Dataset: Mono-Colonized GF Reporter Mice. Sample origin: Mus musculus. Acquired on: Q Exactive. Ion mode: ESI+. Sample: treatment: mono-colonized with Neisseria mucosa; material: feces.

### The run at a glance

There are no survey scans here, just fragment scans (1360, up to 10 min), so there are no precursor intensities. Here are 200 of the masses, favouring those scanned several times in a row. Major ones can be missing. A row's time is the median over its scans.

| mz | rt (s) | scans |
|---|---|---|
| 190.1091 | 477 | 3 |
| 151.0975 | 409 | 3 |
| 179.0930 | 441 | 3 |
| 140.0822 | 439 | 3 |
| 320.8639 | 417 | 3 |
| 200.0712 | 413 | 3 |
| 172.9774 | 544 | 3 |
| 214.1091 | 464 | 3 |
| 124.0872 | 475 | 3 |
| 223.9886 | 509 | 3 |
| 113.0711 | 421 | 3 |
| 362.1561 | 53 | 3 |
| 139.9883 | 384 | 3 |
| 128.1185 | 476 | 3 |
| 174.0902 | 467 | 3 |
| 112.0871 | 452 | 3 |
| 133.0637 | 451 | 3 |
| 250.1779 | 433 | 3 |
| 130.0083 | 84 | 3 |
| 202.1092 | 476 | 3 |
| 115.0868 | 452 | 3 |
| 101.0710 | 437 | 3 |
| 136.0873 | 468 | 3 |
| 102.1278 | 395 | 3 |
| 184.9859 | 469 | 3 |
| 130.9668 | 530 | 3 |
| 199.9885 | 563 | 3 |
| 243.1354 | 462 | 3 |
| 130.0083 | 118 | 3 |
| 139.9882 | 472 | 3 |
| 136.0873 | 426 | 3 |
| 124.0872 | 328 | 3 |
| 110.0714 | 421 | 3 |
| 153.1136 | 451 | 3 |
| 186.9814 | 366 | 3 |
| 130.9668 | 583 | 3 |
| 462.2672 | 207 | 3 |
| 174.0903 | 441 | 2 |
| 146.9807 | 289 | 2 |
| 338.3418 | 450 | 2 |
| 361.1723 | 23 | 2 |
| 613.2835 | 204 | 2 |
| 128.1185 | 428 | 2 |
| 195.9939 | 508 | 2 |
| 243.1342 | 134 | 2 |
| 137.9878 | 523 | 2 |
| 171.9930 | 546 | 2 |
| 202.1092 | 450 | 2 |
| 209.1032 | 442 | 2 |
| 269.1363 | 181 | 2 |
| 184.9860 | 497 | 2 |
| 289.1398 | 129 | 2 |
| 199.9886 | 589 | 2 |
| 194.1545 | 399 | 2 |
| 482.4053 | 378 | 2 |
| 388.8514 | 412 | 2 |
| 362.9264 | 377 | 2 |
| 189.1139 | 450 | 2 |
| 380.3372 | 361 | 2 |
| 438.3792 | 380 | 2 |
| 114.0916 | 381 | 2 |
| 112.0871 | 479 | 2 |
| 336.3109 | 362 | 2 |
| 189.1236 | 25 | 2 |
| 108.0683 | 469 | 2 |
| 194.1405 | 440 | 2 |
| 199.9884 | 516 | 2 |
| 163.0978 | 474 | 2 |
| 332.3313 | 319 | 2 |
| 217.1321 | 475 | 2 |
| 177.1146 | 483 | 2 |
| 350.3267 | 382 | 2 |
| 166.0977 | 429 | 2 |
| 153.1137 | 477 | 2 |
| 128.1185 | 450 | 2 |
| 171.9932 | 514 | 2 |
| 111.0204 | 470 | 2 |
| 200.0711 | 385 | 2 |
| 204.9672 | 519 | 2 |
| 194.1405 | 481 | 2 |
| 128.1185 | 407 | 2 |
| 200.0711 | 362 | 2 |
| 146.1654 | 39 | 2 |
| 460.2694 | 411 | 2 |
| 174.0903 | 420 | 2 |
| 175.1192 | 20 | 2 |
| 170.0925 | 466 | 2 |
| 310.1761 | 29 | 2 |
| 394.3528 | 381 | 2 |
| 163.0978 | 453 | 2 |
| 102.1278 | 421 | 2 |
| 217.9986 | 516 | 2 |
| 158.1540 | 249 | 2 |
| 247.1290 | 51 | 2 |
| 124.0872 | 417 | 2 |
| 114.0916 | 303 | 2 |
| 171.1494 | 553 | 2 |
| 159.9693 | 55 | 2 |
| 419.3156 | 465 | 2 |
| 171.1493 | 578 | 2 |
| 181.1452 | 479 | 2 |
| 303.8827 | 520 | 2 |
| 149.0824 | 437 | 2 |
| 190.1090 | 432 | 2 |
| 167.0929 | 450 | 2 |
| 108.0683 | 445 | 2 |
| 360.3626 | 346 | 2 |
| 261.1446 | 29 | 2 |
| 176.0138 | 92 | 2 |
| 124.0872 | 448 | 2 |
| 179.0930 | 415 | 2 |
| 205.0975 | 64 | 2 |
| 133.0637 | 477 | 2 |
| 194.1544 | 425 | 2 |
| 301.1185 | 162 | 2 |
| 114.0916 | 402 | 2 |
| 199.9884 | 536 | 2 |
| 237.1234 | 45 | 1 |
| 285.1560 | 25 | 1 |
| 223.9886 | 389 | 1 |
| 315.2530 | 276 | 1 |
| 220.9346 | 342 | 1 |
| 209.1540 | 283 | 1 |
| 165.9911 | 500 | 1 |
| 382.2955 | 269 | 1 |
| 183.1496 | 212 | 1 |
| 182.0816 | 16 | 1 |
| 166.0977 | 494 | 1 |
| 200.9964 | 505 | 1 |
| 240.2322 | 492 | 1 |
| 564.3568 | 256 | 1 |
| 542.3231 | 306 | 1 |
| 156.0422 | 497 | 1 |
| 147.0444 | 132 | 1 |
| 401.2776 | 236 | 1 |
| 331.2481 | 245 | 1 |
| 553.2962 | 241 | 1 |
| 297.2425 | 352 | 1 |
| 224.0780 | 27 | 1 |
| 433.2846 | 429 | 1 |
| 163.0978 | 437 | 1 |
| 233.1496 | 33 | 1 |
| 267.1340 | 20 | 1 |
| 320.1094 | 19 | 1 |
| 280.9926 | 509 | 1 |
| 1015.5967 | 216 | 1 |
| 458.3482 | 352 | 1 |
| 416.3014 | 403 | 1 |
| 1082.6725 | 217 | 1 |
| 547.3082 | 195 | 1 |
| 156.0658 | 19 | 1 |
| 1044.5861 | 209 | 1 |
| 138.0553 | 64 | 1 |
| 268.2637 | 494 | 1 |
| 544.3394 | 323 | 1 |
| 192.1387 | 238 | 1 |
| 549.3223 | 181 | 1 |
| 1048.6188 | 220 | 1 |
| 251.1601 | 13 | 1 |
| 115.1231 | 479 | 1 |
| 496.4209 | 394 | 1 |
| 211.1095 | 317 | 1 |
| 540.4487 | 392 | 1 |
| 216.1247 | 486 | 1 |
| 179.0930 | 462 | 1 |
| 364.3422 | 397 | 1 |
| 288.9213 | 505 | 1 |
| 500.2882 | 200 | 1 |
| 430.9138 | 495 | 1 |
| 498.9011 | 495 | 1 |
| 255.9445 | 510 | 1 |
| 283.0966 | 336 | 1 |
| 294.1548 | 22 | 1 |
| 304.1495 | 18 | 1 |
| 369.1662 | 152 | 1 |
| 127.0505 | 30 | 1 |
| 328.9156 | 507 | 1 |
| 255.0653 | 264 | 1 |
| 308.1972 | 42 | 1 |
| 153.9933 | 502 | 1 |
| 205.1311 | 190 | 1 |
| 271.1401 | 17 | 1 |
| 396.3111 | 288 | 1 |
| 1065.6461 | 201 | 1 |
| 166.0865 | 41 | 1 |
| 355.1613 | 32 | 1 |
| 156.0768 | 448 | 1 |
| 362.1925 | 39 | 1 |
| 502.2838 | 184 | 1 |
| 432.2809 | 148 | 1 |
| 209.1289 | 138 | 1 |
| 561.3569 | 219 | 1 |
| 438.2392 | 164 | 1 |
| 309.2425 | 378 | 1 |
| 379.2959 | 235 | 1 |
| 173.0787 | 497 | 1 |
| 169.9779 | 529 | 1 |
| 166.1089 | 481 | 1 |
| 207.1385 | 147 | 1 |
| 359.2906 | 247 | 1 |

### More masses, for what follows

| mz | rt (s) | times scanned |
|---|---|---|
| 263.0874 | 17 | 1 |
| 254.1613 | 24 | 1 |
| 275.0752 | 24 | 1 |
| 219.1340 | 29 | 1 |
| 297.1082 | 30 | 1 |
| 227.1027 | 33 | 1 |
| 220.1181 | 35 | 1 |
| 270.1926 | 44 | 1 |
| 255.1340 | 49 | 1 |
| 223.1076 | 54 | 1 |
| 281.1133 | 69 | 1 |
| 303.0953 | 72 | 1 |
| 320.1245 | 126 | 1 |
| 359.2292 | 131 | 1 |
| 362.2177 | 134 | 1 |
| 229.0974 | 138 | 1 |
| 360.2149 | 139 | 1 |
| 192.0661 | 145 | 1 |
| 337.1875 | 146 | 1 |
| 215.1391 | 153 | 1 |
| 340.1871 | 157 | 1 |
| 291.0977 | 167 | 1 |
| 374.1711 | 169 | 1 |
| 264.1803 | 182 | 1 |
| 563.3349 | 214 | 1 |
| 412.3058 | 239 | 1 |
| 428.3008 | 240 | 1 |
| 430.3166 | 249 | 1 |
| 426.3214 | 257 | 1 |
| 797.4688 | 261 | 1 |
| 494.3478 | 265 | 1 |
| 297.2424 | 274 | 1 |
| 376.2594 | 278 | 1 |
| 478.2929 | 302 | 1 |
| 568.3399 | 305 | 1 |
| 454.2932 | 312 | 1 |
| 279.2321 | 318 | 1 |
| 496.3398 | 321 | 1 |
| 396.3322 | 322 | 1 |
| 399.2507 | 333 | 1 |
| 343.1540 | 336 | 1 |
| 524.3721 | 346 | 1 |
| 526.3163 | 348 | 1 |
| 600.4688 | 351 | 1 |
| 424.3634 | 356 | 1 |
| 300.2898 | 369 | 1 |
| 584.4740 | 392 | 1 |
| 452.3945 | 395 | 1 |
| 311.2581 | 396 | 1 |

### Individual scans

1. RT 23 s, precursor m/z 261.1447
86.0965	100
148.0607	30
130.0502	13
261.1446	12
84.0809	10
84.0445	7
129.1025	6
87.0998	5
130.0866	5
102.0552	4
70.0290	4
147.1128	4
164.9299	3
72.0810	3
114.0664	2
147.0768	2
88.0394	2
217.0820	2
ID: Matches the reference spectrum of Leu-Glu. Formula C11H20N2O5, ion [M+H]+, structure CC(C)CC(N)C(=O)NC(CCC(=O)O)C(=O)O. Isomers are not excluded.
Peak formulas, by exact mass: 72.0810 = C4H10N+ | 84.0445 = C4H6NO+ | 84.0809 = C5H10N+ | 86.0965 = C5H12N+ | 102.0552 = C4H8NO2+ | 129.1025 = C6H13N2O+ | 130.0502 = C5H8NO3+ | 130.0866 = C6H12NO2+ | 147.0768 = C5H11N2O3+ | 147.1128 = C6H15N2O2+ | 148.0607 = C5H10NO4+ | 261.1446 = C11H21N2O5+ (precursor)

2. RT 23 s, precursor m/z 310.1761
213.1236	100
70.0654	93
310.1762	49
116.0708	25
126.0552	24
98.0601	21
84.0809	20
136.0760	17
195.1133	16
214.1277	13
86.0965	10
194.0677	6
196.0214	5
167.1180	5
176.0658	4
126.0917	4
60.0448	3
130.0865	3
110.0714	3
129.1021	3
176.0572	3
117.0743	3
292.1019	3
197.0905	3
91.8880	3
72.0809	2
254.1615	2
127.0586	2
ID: Likely Pro-Pro-Pro, O=C(O)C1CCCN1C(=O)C1CCCN1C(=O)C1CCCN1 or a close isomer (C15H23N3O4, [M+H]+). Confidence 0.76.
Peak formulas, by exact mass: 70.0654 = C4H8N+ | 84.0809 = C5H10N+ | 86.0965 = C5H12N+ | 98.0601 = C5H8NO+ | 116.0708 = C5H10NO2+ | 126.0552 = C6H8NO2+ | 136.0760 = C8H10NO+ | 167.1180 = C9H15N2O+ | 195.1133 = C10H15N2O2+ | 213.1236 = C10H17N2O3+ | 310.1762 = C15H24N3O4+ (precursor)

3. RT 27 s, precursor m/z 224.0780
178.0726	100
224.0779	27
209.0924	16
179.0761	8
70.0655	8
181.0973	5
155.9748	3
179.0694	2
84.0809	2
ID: [M+H]+ of C8H9N5O3; best candidate, uncertain: 2-[(6-oxo-1,7-dihydropurin-2-yl)amino]propanoic acid, CC(Nc1nc2nc[nH]c2c(=O)[nH]1)C(=O)O. Confidence 0.57.
Structure candidates for C8H9N5O3 [M+H]+, most likely first: 2-[(6-oxo-1,7-dihydropurin-2-yl)amino]propanoic acid, CC(Nc1nc2nc[nH]c2c(=O)[nH]1)C(=O)O 57% | not listed 43%
Peak formulas, by exact mass: 70.0655 = C4H8N+ | 178.0726 = C7H8N5O+ | 224.0779 = C8H10N5O3+ (precursor)

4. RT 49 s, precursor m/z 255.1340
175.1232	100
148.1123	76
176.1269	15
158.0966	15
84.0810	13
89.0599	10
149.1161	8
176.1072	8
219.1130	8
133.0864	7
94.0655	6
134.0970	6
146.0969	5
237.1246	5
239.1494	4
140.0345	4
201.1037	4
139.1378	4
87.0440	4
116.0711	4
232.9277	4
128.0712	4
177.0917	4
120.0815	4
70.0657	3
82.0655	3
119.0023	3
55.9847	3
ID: [M+H]+ of C12H18N2O4; best candidate, uncertain: pyrraline, NC(CCCCn1c(C=O)ccc1CO)C(=O)O. Confidence 0.68.
Structure candidates for C12H18N2O4 [M+H]+, most likely first: pyrraline, NC(CCCCn1c(C=O)ccc1CO)C(=O)O 68% | NC(CCCCc1cc(CO)[nH]c1C=O)C(=O)O 4% | not listed 28%
Peak formulas, by exact mass: 84.0810 = C5H10N+ | 89.0599 = C4H9O2+ | 94.0655 = C6H8N+ | 133.0864 = C6H13O3+ | 134.0970 = C9H12N+ | 140.0345 = C6H6NO3+ | 146.0969 = C10H12N+ | 148.1123 = C10H14N+ | 158.0966 = C11H12N+ | 175.1232 = C11H15N2+ | 176.1072 = C11H14NO+ | 219.1130 = C12H15N2O2+ | 237.1246 = C12H17N2O3+

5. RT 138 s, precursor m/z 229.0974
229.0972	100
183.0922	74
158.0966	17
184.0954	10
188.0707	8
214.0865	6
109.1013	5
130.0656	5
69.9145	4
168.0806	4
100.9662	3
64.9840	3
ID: [M+H]+ of C13H12N2O2; best candidate, uncertain: CC1=NC(C(=O)O)Cc2c1[nH]c1ccccc21. Confidence 0.55.
Structure candidates for C13H12N2O2 [M+H]+, most likely first: CC1=NC(C(=O)O)Cc2c1[nH]c1ccccc21 55% | not listed 45%
Peak formulas, by exact mass: 130.0656 = C9H8N+ | 158.0966 = C11H12N+ | 168.0806 = C12H10N+ | 183.0922 = C12H11N2+ | 188.0707 = C11H10NO2+ | 229.0972 = C13H13N2O2+ (precursor)

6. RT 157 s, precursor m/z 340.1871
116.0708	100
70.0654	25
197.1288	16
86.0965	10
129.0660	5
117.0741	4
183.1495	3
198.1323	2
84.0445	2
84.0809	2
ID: [M+H]+ of C16H25N3O5; a weak lead is CCC(C)C(NC(=O)C1CCC(=O)N1)C(=O)N1CCCC1C(=O)O or something close to it. Confidence 0.60.
Peak formulas, by exact mass: 70.0654 = C4H8N+ | 86.0965 = C5H12N+ | 116.0708 = C5H10NO2+ | 129.0660 = C5H9N2O2+ | 197.1288 = C10H17N2O2+

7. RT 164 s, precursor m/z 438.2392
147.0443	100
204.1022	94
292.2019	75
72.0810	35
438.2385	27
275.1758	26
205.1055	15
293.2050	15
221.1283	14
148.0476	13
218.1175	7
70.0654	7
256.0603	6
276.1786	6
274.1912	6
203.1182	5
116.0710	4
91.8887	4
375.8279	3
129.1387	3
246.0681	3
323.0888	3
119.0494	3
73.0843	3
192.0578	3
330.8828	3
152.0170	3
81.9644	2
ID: Level 3: C25H31N3O4 | [M+H]+ | Dicoumaroyl Spermidine or isomer | O=C(C=Cc1ccc(O)cc1)NCCCCNCCCNC(=O)C=Cc1ccc(O)cc1.
Peak formulas, by exact mass: 72.0810 = C4H10N+ | 119.0494 = C8H7O+ | 129.1387 = C7H17N2+ | 147.0443 = C9H7O2+ | 203.1182 = C12H15N2O+ | 204.1022 = C12H14NO2+ | 221.1283 = C12H17N2O2+ | 274.1912 = C16H24N3O+ | 275.1758 = C16H23N2O2+ | 292.2019 = C16H26N3O2+ | 438.2385 = C25H32N3O4+ (precursor)

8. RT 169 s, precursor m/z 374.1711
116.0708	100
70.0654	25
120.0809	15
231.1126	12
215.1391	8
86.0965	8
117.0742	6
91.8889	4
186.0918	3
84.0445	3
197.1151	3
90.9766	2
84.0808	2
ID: [M+H]+ of C19H23N3O5; a weak lead is O=C1CCC(C(=O)NC(Cc2ccccc2)C(=O)N2CCCC2C(=O)O)N1 or something close to it. Confidence 0.60.
Peak formulas, by exact mass: 70.0654 = C4H8N+ | 86.0965 = C5H12N+ | 116.0708 = C5H10NO2+ | 120.0809 = C8H10N+ | 215.1391 = C10H19N2O3+ | 231.1126 = C13H15N2O2+

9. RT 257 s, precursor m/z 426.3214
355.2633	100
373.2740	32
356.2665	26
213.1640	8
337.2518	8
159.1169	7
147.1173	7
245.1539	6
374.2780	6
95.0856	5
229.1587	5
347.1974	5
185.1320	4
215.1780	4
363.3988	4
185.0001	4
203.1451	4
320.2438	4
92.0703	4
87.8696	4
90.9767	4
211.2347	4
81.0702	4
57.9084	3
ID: Formula C24H40O5, ion [M+NH4]+. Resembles cholic acid (CC(CCC(=O)O)C1CCC2C3C(O)CC4CC(O)CCC4(C)C3CC(O)C12C) but not peak for peak; possibly an isomer.
Peak formulas, by exact mass: 147.1173 = C11H15+ | 159.1169 = C12H15+ | 213.1640 = C16H21+ | 337.2518 = C24H33O+ | 355.2633 = C24H35O2+ | 373.2740 = C24H37O3+

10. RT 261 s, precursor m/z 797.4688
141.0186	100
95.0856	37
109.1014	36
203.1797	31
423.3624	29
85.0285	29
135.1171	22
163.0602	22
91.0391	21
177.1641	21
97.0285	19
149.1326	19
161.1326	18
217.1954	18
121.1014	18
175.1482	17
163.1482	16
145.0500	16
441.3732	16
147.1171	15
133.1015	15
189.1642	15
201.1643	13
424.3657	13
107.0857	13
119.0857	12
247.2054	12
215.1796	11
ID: [M+H]+ of C42H68O14; a weak lead is Soyasaponin III, CC1(C)CC(O)C2(C)CCC3(C)C(=CCC4C5(C)CCC(OC6OC(C(=O)O)C(O)C(O)C6OC6OC(CO)C(O)C(O)C6O)C(C)(CO)C5CCC43C)C2C1 or something close to it. Confidence 0.52.
Structure candidates for C42H68O14 [M+H]+, most likely first: Soyasaponin III, CC1(C)CC(O)C2(C)CCC3(C)C(=CCC4C5(C)CCC(OC6OC(C(=O)O)C(O)C(O)C6OC6OC(CO)C(O)C(O)C6O)C(C)(CO)C5CCC43C)C2C1 29% | not listed 71%
Peak formulas, by exact mass: 85.0285 = C4H5O2+ | 91.0391 = C3H7O3+ | 95.0856 = C7H11+ | 97.0285 = C5H5O2+ | 107.0857 = C8H11+ | 109.1014 = C8H13+ | 119.0857 = C9H11+ | 121.1014 = C9H13+ | 133.1015 = C10H13+ | 135.1171 = C10H15+ | 141.0186 = C6H5O4+ | 145.0500 = C6H9O4+ | 147.1171 = C11H15+ | 149.1326 = C11H17+ | 161.1326 = C12H17+ | 163.0602 = C6H11O5+ | 163.1482 = C12H19+ | 175.1482 = C13H19+ | 177.1641 = C13H21+ | 189.1642 = C14H21+ | 201.1643 = C15H21+ | 203.1797 = C15H23+ | 215.1796 = C16H23+ | 217.1954 = C16H25+ | 247.2054 = C17H27O+ | 423.3624 = C30H47O+ | 441.3732 = C30H49O2+

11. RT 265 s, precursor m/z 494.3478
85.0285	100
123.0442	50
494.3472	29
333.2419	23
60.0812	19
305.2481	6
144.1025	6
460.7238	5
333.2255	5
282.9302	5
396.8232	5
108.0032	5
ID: [M+H]+ of CAR 21:4;O2, C28H47NO6 (rule-based lipid annotation).
Peak formulas, by exact mass: 60.0812 = C3H10N+ | 85.0285 = C4H5O2+ | 123.0442 = C7H7O2+ | 144.1025 = C7H14NO2+ | 305.2481 = C20H33O2+ | 333.2419 = C21H33O3+ | 494.3472 = C28H48NO6+ (precursor)

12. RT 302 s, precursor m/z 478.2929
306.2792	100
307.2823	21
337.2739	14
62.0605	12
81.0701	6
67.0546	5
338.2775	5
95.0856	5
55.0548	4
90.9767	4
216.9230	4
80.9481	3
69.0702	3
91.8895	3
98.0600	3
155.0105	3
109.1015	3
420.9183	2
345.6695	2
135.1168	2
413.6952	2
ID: [M+H]+ of C23H44NO7P; a weak lead is GP-NAE 18:2, CCCCCC=CCC=CCCCCCCCC(=O)NCCOP(=O)(O)OCC(O)CO or something close to it. Confidence 0.56.
Peak formulas, by exact mass: 62.0605 = C2H8NO+ | 67.0546 = C5H7+ | 81.0701 = C6H9+ | 95.0856 = C7H11+ | 306.2792 = C20H36NO+ | 337.2739 = C21H37O3+

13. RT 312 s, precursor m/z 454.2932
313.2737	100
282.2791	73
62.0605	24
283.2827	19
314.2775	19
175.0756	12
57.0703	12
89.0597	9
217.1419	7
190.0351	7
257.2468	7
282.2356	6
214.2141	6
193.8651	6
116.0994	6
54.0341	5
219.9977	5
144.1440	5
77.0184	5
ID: lysophosphatidylethanolamine; LPE 16:0; C21H44NO7P; [M+H]+.
Peak formulas, by exact mass: 54.0341 = C3H4N+ | 57.0703 = C4H9+ | 62.0605 = C2H8NO+ | 89.0597 = C4H9O2+ | 175.0756 = C11H11O2+ | 257.2468 = C16H33O2+ | 282.2791 = C18H36NO+ | 313.2737 = C19H37O3+

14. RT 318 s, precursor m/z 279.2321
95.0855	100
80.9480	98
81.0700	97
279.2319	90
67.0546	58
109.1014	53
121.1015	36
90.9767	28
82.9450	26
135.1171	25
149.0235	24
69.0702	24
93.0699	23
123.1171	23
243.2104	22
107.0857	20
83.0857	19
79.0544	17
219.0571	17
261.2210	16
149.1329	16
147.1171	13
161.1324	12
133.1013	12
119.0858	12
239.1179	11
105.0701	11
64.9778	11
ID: Tentatively the lipid FA 18:2;O (C18H32O3, [M+H-H2O]+). Confidence 0.55.
Peak formulas, by exact mass: 67.0546 = C5H7+ | 69.0702 = C5H9+ | 79.0544 = C6H7+ | 81.0700 = C6H9+ | 83.0857 = C6H11+ | 93.0699 = C7H9+ | 95.0855 = C7H11+ | 105.0701 = C8H9+ | 107.0857 = C8H11+ | 109.1014 = C8H13+ | 119.0858 = C9H11+ | 121.1015 = C9H13+ | 123.1171 = C9H15+ | 133.1013 = C10H13+ | 135.1171 = C10H15+ | 147.1171 = C11H15+ | 149.1329 = C11H17+ | 161.1324 = C12H17+ | 243.2104 = C18H27+ | 261.2210 = C18H29O+ | 279.2319 = C18H31O2+ (precursor)

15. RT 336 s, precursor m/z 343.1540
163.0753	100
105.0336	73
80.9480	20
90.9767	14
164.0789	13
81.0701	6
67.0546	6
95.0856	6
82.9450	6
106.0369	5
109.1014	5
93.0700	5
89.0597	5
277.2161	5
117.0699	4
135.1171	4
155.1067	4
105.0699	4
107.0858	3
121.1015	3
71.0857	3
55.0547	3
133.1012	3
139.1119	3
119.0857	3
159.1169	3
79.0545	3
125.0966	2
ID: [M+H]+ of C20H22O5; a weak lead is Di(propylene glycol) dibenzoate, CC(COCC(C)OC(=O)c1ccccc1)OC(=O)c1ccccc1 or something close to it. Confidence 0.66. Class: Benzene and substituted derivatives.
Structure candidates for C20H22O5 [M+H]+, most likely first: Di(propylene glycol) dibenzoate, CC(COCC(C)OC(=O)c1ccccc1)OC(=O)c1ccccc1 29% | 2-(2-benzoyloxypropoxy)propyl benzoate, CC(COC(=O)c1ccccc1)OCC(C)OC(=O)c1ccccc1 18% | 3-(3-benzoyloxypropoxy)propyl benzoate, O=C(OCCCOCCCOC(=O)c1ccccc1)c1ccccc1 9% | 1-(1-benzoyloxypropoxy)propyl benzoate, CCC(OC(=O)c1ccccc1)OC(CC)OC(=O)c1ccccc1 4% | not listed 40%
Peak formulas, by exact mass: 67.0546 = C5H7+ | 81.0701 = C6H9+ | 93.0700 = C7H9+ | 95.0856 = C7H11+ | 105.0336 = C7H5O+ | 109.1014 = C8H13+ | 117.0699 = C9H9+ | 163.0753 = C10H11O2+

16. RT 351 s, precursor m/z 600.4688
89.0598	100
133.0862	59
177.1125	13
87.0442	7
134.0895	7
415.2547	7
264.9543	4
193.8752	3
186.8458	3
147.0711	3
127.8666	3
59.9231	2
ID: Likely Polidocanol, CCCCCCCCCCCCOCCOCCOCCOCCOCCOCCOCCOCCOCCO or a close isomer (C30H62O10, [M+NH4]+). Confidence 0.85.
Peak formulas, by exact mass: 87.0442 = C4H7O2+ | 89.0598 = C4H9O2+ | 133.0862 = C6H13O3+ | 177.1125 = C8H17O4+ | 415.2547 = C18H39O10+

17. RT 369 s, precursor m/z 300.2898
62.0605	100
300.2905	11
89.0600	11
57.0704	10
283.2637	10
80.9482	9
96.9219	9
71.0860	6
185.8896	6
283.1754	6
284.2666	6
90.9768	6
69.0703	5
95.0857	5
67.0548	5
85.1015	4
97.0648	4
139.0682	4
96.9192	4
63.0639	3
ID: N-acylethanolamine; NAE 16:0; C18H37NO2; [M+H]+.
Peak formulas, by exact mass: 57.0704 = C4H9+ | 62.0605 = C2H8NO+ | 67.0548 = C5H7+ | 69.0703 = C5H9+ | 71.0860 = C5H11+ | 85.1015 = C6H13+ | 95.0857 = C7H11+ | 97.0648 = C6H9O+ | 283.2637 = C18H35O2+ | 300.2905 = C18H38NO2+ (precursor)

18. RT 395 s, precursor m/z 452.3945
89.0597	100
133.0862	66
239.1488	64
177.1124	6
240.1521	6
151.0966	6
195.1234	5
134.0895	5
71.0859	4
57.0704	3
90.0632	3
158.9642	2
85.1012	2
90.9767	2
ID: Likely CCCCCCCCCCCCCCOCCOCCOCCOCCOCCO or a close isomer (C24H50O6, [M+NH4]+). Confidence 0.74. Class: Organooxygen compounds.
Peak formulas, by exact mass: 151.0966 = C6H15O4+ | 195.1234 = C8H19O5+ | 239.1488 = C10H23O6+

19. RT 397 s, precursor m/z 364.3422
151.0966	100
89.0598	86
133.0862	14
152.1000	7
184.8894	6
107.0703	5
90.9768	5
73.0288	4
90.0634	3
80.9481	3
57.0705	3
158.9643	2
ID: [M+NH4]+ of C20H42O4; a weak lead is 2-[2-(2-tetradecoxyethoxy)ethoxy]ethanol, CCCCCCCCCCCCCCOCCOCCOCCO or something close to it. Confidence 0.52. Class: Organooxygen compounds.
Peak formulas, by exact mass: 73.0288 = C3H5O2+ | 107.0703 = C4H11O3+ | 151.0966 = C6H15O4+

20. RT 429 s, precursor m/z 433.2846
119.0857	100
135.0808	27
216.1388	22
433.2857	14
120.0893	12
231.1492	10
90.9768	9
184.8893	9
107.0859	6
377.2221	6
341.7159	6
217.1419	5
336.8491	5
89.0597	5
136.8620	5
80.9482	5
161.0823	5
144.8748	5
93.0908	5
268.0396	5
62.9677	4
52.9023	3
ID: [M+H]+ of C28H36N2O2; best candidate, uncertain: CCOc1ccc2c(c1)C(C)=CC(C)(C)N2c1cc(OCC)cc2c1NC(C)(C)C=C2C. This scan alone may not settle the call. Confidence 0.70.
Structure candidates for C28H36N2O2 [M+H]+, most likely first: CCOc1ccc2c(c1)C(C)=CC(C)(C)N2c1cc(OCC)cc2c1NC(C)(C)C=C2C 70% | not listed 30%
Peak formulas, by exact mass: 107.0859 = C8H11+ | 119.0857 = C9H11+ | 135.0808 = C9H11O+ | 216.1388 = C14H18NO+ | 231.1492 = C14H19N2O+ | 377.2221 = C24H29N2O2+ | 433.2857 = C28H37N2O2+ (precursor)

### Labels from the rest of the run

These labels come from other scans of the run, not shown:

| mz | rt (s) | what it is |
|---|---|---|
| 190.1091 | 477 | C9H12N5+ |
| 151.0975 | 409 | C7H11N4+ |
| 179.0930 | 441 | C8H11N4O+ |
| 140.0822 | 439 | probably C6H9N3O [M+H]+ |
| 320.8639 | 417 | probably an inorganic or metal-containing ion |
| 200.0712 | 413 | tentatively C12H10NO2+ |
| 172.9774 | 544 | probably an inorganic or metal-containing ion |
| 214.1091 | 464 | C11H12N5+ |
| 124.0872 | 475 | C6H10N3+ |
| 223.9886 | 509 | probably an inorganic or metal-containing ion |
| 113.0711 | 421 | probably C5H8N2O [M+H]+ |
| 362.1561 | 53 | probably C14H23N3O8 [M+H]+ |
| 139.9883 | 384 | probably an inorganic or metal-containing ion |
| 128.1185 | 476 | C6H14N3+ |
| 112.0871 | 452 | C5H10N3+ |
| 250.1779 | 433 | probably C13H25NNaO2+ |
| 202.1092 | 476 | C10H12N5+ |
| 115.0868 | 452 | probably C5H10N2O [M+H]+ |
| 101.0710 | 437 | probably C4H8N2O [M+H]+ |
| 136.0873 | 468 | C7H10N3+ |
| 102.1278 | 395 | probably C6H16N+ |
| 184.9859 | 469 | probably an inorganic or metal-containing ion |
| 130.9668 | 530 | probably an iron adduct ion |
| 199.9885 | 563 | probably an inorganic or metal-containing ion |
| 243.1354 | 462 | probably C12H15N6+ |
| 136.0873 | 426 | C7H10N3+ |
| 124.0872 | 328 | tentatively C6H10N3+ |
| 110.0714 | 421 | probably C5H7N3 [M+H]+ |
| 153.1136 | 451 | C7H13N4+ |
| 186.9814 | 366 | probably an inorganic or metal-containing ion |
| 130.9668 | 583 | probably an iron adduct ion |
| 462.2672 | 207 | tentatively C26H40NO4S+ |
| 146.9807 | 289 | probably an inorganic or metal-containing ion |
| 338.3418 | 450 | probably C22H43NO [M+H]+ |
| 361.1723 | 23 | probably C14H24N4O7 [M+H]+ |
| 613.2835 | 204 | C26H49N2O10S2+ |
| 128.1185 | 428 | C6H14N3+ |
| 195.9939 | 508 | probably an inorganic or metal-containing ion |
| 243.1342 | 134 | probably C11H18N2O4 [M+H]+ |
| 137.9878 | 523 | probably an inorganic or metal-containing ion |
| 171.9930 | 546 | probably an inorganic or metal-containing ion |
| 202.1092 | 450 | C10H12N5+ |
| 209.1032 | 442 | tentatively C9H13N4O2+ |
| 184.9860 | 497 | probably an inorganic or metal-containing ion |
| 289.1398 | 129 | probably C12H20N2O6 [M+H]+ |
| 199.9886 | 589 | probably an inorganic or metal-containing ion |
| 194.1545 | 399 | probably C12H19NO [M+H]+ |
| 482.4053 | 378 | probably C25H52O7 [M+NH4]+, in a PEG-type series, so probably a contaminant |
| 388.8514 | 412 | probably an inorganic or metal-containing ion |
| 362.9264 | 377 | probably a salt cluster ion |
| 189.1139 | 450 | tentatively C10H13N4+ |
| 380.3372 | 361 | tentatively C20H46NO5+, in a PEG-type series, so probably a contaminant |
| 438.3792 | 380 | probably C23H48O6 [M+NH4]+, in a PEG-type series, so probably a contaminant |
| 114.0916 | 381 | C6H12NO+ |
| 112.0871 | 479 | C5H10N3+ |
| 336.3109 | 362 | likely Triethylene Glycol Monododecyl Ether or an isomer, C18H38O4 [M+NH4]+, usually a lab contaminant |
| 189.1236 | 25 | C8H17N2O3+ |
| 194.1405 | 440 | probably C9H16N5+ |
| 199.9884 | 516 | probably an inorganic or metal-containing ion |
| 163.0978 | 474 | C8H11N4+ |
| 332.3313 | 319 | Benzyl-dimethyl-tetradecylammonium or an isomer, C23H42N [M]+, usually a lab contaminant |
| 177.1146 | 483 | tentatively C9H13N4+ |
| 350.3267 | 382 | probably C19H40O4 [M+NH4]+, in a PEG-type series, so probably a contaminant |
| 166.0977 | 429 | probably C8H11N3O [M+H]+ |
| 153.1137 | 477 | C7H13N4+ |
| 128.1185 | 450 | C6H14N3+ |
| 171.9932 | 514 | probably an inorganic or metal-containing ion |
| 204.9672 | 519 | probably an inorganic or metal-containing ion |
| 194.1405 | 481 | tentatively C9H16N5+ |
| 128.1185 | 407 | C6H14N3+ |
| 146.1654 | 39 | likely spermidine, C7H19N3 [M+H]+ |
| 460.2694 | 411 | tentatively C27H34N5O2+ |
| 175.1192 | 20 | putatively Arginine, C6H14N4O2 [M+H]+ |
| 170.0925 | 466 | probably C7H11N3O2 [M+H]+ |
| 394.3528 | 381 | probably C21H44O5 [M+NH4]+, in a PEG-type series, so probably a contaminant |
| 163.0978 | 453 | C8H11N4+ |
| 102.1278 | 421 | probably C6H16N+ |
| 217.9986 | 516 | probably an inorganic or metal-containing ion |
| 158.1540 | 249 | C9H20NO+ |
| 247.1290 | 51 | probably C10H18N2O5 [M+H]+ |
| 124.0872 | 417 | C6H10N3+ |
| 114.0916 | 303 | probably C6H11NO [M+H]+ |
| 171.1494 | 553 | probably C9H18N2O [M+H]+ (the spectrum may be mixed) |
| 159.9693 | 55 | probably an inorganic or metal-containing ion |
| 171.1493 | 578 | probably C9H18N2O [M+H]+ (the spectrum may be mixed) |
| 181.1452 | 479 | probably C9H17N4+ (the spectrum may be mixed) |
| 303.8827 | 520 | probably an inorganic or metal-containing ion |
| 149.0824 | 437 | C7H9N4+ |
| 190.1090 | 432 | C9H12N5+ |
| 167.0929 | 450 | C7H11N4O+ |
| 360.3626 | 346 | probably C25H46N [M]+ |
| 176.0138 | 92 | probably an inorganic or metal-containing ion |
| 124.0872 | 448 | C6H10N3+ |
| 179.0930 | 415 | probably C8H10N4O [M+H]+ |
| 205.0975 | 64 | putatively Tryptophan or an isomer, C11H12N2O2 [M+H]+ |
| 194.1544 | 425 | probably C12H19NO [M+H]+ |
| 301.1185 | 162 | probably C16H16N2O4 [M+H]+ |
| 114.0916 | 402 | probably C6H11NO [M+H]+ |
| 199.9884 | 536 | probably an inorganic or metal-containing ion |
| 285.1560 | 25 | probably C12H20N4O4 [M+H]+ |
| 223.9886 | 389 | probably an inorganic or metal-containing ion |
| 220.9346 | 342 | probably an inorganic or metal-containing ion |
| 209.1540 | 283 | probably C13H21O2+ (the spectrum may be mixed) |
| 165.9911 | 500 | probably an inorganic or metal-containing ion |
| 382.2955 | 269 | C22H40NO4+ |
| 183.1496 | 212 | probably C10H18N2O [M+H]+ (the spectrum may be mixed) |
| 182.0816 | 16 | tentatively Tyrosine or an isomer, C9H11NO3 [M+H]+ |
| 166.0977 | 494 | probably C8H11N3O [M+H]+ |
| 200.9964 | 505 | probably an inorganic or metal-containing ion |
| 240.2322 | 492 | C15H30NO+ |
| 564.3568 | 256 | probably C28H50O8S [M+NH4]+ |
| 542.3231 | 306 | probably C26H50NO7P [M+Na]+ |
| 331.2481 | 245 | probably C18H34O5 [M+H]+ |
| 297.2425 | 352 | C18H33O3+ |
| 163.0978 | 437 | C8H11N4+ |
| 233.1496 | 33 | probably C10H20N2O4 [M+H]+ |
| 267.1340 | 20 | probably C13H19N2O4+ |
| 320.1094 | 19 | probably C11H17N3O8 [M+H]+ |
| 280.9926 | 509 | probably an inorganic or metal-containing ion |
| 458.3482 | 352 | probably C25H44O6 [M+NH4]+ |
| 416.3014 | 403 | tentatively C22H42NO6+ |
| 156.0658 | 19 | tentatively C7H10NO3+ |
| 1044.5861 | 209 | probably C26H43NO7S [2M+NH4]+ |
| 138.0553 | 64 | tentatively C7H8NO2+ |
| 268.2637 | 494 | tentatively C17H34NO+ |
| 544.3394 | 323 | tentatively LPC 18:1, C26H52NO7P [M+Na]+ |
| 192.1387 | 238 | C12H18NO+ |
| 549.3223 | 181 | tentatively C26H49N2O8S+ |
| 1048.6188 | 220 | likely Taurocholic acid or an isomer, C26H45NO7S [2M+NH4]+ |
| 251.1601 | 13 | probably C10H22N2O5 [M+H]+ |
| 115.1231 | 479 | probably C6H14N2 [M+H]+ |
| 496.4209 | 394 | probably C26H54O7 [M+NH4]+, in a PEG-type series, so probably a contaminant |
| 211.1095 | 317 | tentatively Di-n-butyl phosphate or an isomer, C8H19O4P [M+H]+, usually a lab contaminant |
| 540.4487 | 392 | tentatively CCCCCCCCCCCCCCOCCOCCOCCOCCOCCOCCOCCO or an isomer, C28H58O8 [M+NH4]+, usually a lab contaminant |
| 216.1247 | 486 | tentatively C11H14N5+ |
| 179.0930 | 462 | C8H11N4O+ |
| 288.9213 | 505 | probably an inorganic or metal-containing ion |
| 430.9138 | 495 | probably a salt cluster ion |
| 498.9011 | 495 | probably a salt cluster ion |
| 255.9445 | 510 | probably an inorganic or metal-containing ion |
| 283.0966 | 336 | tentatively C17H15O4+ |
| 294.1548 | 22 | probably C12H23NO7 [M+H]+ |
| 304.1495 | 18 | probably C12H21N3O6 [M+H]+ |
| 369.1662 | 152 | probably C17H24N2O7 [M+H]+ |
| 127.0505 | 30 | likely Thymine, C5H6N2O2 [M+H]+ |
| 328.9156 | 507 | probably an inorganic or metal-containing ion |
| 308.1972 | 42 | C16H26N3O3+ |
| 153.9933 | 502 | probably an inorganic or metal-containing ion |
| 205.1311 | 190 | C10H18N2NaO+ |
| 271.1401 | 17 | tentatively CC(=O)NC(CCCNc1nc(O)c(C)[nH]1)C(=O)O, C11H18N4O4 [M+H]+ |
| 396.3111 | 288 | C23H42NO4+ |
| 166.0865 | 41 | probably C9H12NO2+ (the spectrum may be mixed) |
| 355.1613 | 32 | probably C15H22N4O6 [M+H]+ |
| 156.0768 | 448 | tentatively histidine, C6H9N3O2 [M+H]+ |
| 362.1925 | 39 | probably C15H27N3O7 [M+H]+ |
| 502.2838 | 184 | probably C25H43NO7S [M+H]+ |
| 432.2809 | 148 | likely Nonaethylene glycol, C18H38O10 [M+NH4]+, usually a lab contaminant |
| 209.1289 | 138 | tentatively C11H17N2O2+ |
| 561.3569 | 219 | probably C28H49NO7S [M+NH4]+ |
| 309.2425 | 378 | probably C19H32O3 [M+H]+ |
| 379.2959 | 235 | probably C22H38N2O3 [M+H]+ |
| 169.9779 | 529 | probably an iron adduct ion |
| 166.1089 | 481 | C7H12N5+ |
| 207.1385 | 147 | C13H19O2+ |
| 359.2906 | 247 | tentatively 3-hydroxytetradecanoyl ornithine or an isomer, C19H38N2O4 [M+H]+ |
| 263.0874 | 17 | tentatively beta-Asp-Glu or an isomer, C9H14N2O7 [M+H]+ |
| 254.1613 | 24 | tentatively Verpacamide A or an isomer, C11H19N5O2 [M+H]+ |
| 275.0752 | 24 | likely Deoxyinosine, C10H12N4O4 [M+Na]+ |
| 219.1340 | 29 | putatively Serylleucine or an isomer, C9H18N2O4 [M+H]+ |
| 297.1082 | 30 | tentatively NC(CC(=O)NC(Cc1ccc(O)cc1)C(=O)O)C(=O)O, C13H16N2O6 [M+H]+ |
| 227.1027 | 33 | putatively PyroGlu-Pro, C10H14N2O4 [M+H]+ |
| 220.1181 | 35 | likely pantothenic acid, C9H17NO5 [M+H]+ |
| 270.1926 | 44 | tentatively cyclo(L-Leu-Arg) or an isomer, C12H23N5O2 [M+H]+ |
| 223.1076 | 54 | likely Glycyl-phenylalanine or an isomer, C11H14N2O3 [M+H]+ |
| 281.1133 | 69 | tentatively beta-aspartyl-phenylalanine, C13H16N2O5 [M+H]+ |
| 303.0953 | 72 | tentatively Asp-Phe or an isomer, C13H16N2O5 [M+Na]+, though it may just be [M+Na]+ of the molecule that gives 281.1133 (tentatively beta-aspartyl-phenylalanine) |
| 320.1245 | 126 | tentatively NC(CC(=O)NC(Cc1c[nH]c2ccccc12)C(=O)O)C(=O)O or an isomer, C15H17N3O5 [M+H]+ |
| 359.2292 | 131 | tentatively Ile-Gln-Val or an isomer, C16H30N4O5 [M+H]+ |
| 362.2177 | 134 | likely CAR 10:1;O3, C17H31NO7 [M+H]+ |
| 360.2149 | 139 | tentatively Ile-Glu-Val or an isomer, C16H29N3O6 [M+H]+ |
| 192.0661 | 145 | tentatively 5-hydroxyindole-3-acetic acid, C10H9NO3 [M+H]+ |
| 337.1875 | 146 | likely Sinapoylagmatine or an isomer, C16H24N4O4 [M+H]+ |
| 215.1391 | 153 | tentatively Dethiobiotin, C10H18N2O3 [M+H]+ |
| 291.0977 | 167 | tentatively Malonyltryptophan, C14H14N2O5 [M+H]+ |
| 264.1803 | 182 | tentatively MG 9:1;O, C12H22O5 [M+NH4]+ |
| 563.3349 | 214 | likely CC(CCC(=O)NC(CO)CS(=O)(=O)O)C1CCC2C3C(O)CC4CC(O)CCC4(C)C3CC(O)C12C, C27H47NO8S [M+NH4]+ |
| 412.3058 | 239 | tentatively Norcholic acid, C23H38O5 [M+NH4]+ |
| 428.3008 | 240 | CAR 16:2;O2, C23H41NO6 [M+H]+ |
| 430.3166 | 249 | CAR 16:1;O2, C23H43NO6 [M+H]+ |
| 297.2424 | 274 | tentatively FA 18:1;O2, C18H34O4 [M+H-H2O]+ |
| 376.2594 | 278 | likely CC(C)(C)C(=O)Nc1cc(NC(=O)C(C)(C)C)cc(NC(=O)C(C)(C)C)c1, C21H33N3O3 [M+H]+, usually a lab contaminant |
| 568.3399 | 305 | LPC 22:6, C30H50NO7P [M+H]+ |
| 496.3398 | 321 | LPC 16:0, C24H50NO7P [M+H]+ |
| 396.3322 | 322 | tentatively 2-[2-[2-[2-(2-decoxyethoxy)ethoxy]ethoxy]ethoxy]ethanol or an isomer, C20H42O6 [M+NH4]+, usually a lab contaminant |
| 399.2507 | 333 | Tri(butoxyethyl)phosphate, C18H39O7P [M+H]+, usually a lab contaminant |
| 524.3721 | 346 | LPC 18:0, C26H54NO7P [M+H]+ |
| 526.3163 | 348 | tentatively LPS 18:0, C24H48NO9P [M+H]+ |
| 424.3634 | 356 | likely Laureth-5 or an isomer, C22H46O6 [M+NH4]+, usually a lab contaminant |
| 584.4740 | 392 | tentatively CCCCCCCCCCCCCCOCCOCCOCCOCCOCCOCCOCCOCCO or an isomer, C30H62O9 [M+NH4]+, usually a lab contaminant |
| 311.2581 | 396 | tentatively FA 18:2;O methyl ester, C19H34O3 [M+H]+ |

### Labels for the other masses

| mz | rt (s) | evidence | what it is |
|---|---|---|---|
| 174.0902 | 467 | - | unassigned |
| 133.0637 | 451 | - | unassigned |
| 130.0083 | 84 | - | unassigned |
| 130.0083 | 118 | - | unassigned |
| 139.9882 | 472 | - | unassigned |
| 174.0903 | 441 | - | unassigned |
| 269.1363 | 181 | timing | probably [M+Na]+ of the molecule that gives 264.1803 (tentatively MG 9:1;O) |
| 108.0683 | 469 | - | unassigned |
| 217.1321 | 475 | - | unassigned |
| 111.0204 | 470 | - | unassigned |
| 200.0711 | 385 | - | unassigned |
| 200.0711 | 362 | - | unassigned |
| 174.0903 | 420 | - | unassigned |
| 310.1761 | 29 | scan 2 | likely Pro-Pro-Pro or an isomer, C15H23N3O4 [M+H]+ |
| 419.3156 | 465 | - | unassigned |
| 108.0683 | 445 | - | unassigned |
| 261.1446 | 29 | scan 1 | putatively Leu-Glu or an isomer, C11H20N2O5 [M+H]+ |
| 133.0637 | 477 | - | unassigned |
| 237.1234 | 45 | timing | probably [M+H-H2O]+ of the molecule that gives 255.1340 (tentatively pyrraline) |
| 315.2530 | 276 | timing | probably [M+H]+ of the molecule that gives 297.2424 (tentatively FA 18:1;O2) |
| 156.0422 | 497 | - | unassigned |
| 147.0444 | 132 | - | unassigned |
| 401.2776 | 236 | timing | probably [M+Na]+ of the molecule that gives 379.2959 (C22H38N2O3) |
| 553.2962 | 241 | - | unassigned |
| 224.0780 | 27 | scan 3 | tentatively 2-[(6-oxo-1,7-dihydropurin-2-yl)amino]propanoic acid, C8H9N5O3 [M+H]+ |
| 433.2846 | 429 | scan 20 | tentatively CCOc1ccc2c(c1)C(C)=CC(C)(C)N2c1cc(OCC)cc2c1NC(C)(C)C=C2C, C28H36N2O2 [M+H]+, usually a lab contaminant |
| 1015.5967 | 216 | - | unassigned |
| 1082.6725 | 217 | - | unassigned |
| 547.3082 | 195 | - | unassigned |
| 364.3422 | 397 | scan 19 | tentatively 2-[2-(2-tetradecoxyethoxy)ethoxy]ethanol or an isomer, C20H42O4 [M+NH4]+, usually a lab contaminant |
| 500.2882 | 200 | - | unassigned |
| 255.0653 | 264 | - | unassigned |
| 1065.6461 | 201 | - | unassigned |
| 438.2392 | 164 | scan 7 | tentatively Dicoumaroyl Spermidine or an isomer, C25H31N3O4 [M+H]+ |
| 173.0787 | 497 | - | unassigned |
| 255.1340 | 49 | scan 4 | tentatively pyrraline, C12H18N2O4 [M+H]+ |
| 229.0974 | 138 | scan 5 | tentatively CC1=NC(C(=O)O)Cc2c1[nH]c1ccccc21, C13H12N2O2 [M+H]+ |
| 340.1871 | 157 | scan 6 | tentatively CCC(C)C(NC(=O)C1CCC(=O)N1)C(=O)N1CCCC1C(=O)O or an isomer, C16H25N3O5 [M+H]+ |
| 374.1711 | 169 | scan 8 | tentatively O=C1CCC(C(=O)NC(Cc2ccccc2)C(=O)N2CCCC2C(=O)O)N1 or an isomer, C19H23N3O5 [M+H]+ |
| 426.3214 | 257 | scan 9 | tentatively cholic acid or an isomer, C24H40O5 [M+NH4]+ |
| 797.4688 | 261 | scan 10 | tentatively Soyasaponin III or an isomer, C42H68O14 [M+H]+ |
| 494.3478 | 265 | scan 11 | CAR 21:4;O2, C28H47NO6 [M+H]+ |
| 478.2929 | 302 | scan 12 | tentatively GP-NAE 18:2 or an isomer, C23H44NO7P [M+H]+ |
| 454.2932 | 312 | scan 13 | LPE 16:0, C21H44NO7P [M+H]+ |
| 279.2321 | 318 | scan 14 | tentatively FA 18:2;O, C18H32O3 [M+H-H2O]+ |
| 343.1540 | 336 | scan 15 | tentatively Di(propylene glycol) dibenzoate or an isomer, C20H22O5 [M+H]+, usually a lab contaminant |
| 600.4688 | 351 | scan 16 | likely Polidocanol or an isomer, C30H62O10 [M+NH4]+, usually a lab contaminant |
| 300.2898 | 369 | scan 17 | NAE 16:0, C18H37NO2 [M+H]+ |
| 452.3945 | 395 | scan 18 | likely CCCCCCCCCCCCCCOCCOCCOCCOCCOCCO or an isomer, C24H50O6 [M+NH4]+, usually a lab contaminant |

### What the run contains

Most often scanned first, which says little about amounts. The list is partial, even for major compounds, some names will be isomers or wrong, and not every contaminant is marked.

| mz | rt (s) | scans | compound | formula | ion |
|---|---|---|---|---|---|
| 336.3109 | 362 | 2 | likely Triethylene Glycol Monododecyl Ether or an isomer, usually a lab contaminant | C18H38O4 | [M+NH4]+ |
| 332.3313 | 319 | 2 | Benzyl-dimethyl-tetradecylammonium or an isomer, usually a lab contaminant | C23H42N | [M]+ |
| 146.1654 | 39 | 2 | likely spermidine | C7H19N3 | [M+H]+ |
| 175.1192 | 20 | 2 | putatively Arginine | C6H14N4O2 | [M+H]+ |
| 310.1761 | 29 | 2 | likely Pro-Pro-Pro or an isomer | C15H23N3O4 | [M+H]+ |
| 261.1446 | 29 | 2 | putatively Leu-Glu or an isomer | C11H20N2O5 | [M+H]+ |
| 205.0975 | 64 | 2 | putatively Tryptophan or an isomer | C11H12N2O2 | [M+H]+ |
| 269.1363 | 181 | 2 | tentatively MG 9:1;O | C12H22O5 | probably [M+Na]+ |
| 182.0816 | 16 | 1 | tentatively Tyrosine or an isomer | C9H11NO3 | [M+H]+ |
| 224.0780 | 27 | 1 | tentatively 2-[(6-oxo-1,7-dihydropurin-2-yl)amino]propanoic acid | C8H9N5O3 | [M+H]+ |
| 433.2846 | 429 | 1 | tentatively CCOc1ccc2c(c1)C(C)=CC(C)(C)N2c1cc(OCC)cc2c1NC(C)(C)C=C2C, usually a lab contaminant | C28H36N2O2 | [M+H]+ |
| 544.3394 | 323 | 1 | tentatively LPC 18:1 | C26H52NO7P | [M+Na]+ |
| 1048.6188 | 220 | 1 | likely Taurocholic acid or an isomer | C26H45NO7S | [2M+NH4]+ |
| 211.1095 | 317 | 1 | tentatively Di-n-butyl phosphate or an isomer, usually a lab contaminant | C8H19O4P | [M+H]+ |
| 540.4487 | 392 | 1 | tentatively CCCCCCCCCCCCCCOCCOCCOCCOCCOCCOCCOCCO or an isomer, usually a lab contaminant | C28H58O8 | [M+NH4]+ |
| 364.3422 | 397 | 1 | tentatively 2-[2-(2-tetradecoxyethoxy)ethoxy]ethanol or an isomer, usually a lab contaminant | C20H42O4 | [M+NH4]+ |
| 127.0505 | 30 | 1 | likely Thymine | C5H6N2O2 | [M+H]+ |
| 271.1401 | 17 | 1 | tentatively CC(=O)NC(CCCNc1nc(O)c(C)[nH]1)C(=O)O | C11H18N4O4 | [M+H]+ |
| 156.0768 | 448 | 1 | tentatively histidine | C6H9N3O2 | [M+H]+ |
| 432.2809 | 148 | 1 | likely Nonaethylene glycol, usually a lab contaminant | C18H38O10 | [M+NH4]+ |
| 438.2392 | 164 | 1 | tentatively Dicoumaroyl Spermidine or an isomer | C25H31N3O4 | [M+H]+ |
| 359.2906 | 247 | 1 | tentatively 3-hydroxytetradecanoyl ornithine or an isomer | C19H38N2O4 | [M+H]+ |
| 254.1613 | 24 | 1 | tentatively Verpacamide A or an isomer | C11H19N5O2 | [M+H]+ |
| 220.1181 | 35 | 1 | likely pantothenic acid | C9H17NO5 | [M+H]+ |
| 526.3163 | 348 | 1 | tentatively LPS 18:0 | C24H48NO9P | [M+H]+ |
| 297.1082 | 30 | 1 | tentatively NC(CC(=O)NC(Cc1ccc(O)cc1)C(=O)O)C(=O)O | C13H16N2O6 | [M+H]+ |
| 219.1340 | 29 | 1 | putatively Serylleucine or an isomer | C9H18N2O4 | [M+H]+ |
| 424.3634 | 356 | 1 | likely Laureth-5 or an isomer, usually a lab contaminant | C22H46O6 | [M+NH4]+ |
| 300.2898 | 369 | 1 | NAE 16:0 | C18H37NO2 | [M+H]+ |
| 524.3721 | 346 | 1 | LPC 18:0 | C26H54NO7P | [M+H]+ |
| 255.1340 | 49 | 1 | tentatively pyrraline | C12H18N2O4 | [M+H]+ |
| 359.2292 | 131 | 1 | tentatively Ile-Gln-Val or an isomer | C16H30N4O5 | [M+H]+ |
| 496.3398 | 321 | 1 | LPC 16:0 | C24H50NO7P | [M+H]+ |
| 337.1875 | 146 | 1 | likely Sinapoylagmatine or an isomer | C16H24N4O4 | [M+H]+ |
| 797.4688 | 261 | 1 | tentatively Soyasaponin III or an isomer | C42H68O14 | [M+H]+ |
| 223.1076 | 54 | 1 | likely Glycyl-phenylalanine or an isomer | C11H14N2O3 | [M+H]+ |
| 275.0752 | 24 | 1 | likely Deoxyinosine | C10H12N4O4 | [M+Na]+ |
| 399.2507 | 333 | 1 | Tri(butoxyethyl)phosphate, usually a lab contaminant | C18H39O7P | [M+H]+ |
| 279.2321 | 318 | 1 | tentatively FA 18:2;O | C18H32O3 | [M+H-H2O]+ |
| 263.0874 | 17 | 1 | tentatively beta-Asp-Glu or an isomer | C9H14N2O7 | [M+H]+ |
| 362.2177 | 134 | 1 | likely CAR 10:1;O3 | C17H31NO7 | [M+H]+ |
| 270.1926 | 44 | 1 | tentatively cyclo(L-Leu-Arg) or an isomer | C12H23N5O2 | [M+H]+ |
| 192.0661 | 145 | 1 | tentatively 5-hydroxyindole-3-acetic acid | C10H9NO3 | [M+H]+ |
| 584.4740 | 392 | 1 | tentatively CCCCCCCCCCCCCCOCCOCCOCCOCCOCCOCCOCCOCCO or an isomer, usually a lab contaminant | C30H62O9 | [M+NH4]+ |
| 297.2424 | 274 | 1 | tentatively FA 18:1;O2 | C18H34O4 | [M+H-H2O]+ |
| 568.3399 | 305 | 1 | LPC 22:6 | C30H50NO7P | [M+H]+ |
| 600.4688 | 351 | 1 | likely Polidocanol or an isomer, usually a lab contaminant | C30H62O10 | [M+NH4]+ |
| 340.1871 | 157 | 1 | tentatively CCC(C)C(NC(=O)C1CCC(=O)N1)C(=O)N1CCCC1C(=O)O or an isomer | C16H25N3O5 | [M+H]+ |
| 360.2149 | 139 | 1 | tentatively Ile-Glu-Val or an isomer | C16H29N3O6 | [M+H]+ |
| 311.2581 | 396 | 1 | tentatively FA 18:2;O methyl ester | C19H34O3 | [M+H]+ |
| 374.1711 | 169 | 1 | tentatively O=C1CCC(C(=O)NC(Cc2ccccc2)C(=O)N2CCCC2C(=O)O)N1 or an isomer | C19H23N3O5 | [M+H]+ |
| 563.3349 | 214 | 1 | likely CC(CCC(=O)NC(CO)CS(=O)(=O)O)C1CCC2C3C(O)CC4CC(O)CCC4(C)C3CC(O)C12C | C27H47NO8S | [M+NH4]+ |
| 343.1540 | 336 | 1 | tentatively Di(propylene glycol) dibenzoate or an isomer, usually a lab contaminant | C20H22O5 | [M+H]+ |
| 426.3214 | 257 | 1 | tentatively cholic acid or an isomer | C24H40O5 | [M+NH4]+ |
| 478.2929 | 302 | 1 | tentatively GP-NAE 18:2 or an isomer | C23H44NO7P | [M+H]+ |
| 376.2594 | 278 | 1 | likely CC(C)(C)C(=O)Nc1cc(NC(=O)C(C)(C)C)cc(NC(=O)C(C)(C)C)c1, usually a lab contaminant | C21H33N3O3 | [M+H]+ |
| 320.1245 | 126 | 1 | tentatively NC(CC(=O)NC(Cc1c[nH]c2ccccc12)C(=O)O)C(=O)O or an isomer | C15H17N3O5 | [M+H]+ |
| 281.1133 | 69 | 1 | tentatively beta-aspartyl-phenylalanine | C13H16N2O5 | [M+H]+ |
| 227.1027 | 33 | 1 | putatively PyroGlu-Pro | C10H14N2O4 | [M+H]+ |
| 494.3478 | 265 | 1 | CAR 21:4;O2 | C28H47NO6 | [M+H]+ |
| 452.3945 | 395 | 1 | likely CCCCCCCCCCCCCCOCCOCCOCCOCCOCCO or an isomer, usually a lab contaminant | C24H50O6 | [M+NH4]+ |
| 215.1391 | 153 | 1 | tentatively Dethiobiotin | C10H18N2O3 | [M+H]+ |
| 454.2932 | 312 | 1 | LPE 16:0 | C21H44NO7P | [M+H]+ |
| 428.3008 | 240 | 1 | CAR 16:2;O2 | C23H41NO6 | [M+H]+ |
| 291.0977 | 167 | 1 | tentatively Malonyltryptophan | C14H14N2O5 | [M+H]+ |
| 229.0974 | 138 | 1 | tentatively CC1=NC(C(=O)O)Cc2c1[nH]c1ccccc21 | C13H12N2O2 | [M+H]+ |
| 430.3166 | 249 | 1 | CAR 16:1;O2 | C23H43NO6 | [M+H]+ |
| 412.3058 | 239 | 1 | tentatively Norcholic acid | C23H38O5 | [M+NH4]+ |
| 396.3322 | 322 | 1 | tentatively 2-[2-[2-[2-(2-decoxyethoxy)ethoxy]ethoxy]ethoxy]ethanol or an isomer, usually a lab contaminant | C20H42O6 | [M+NH4]+ |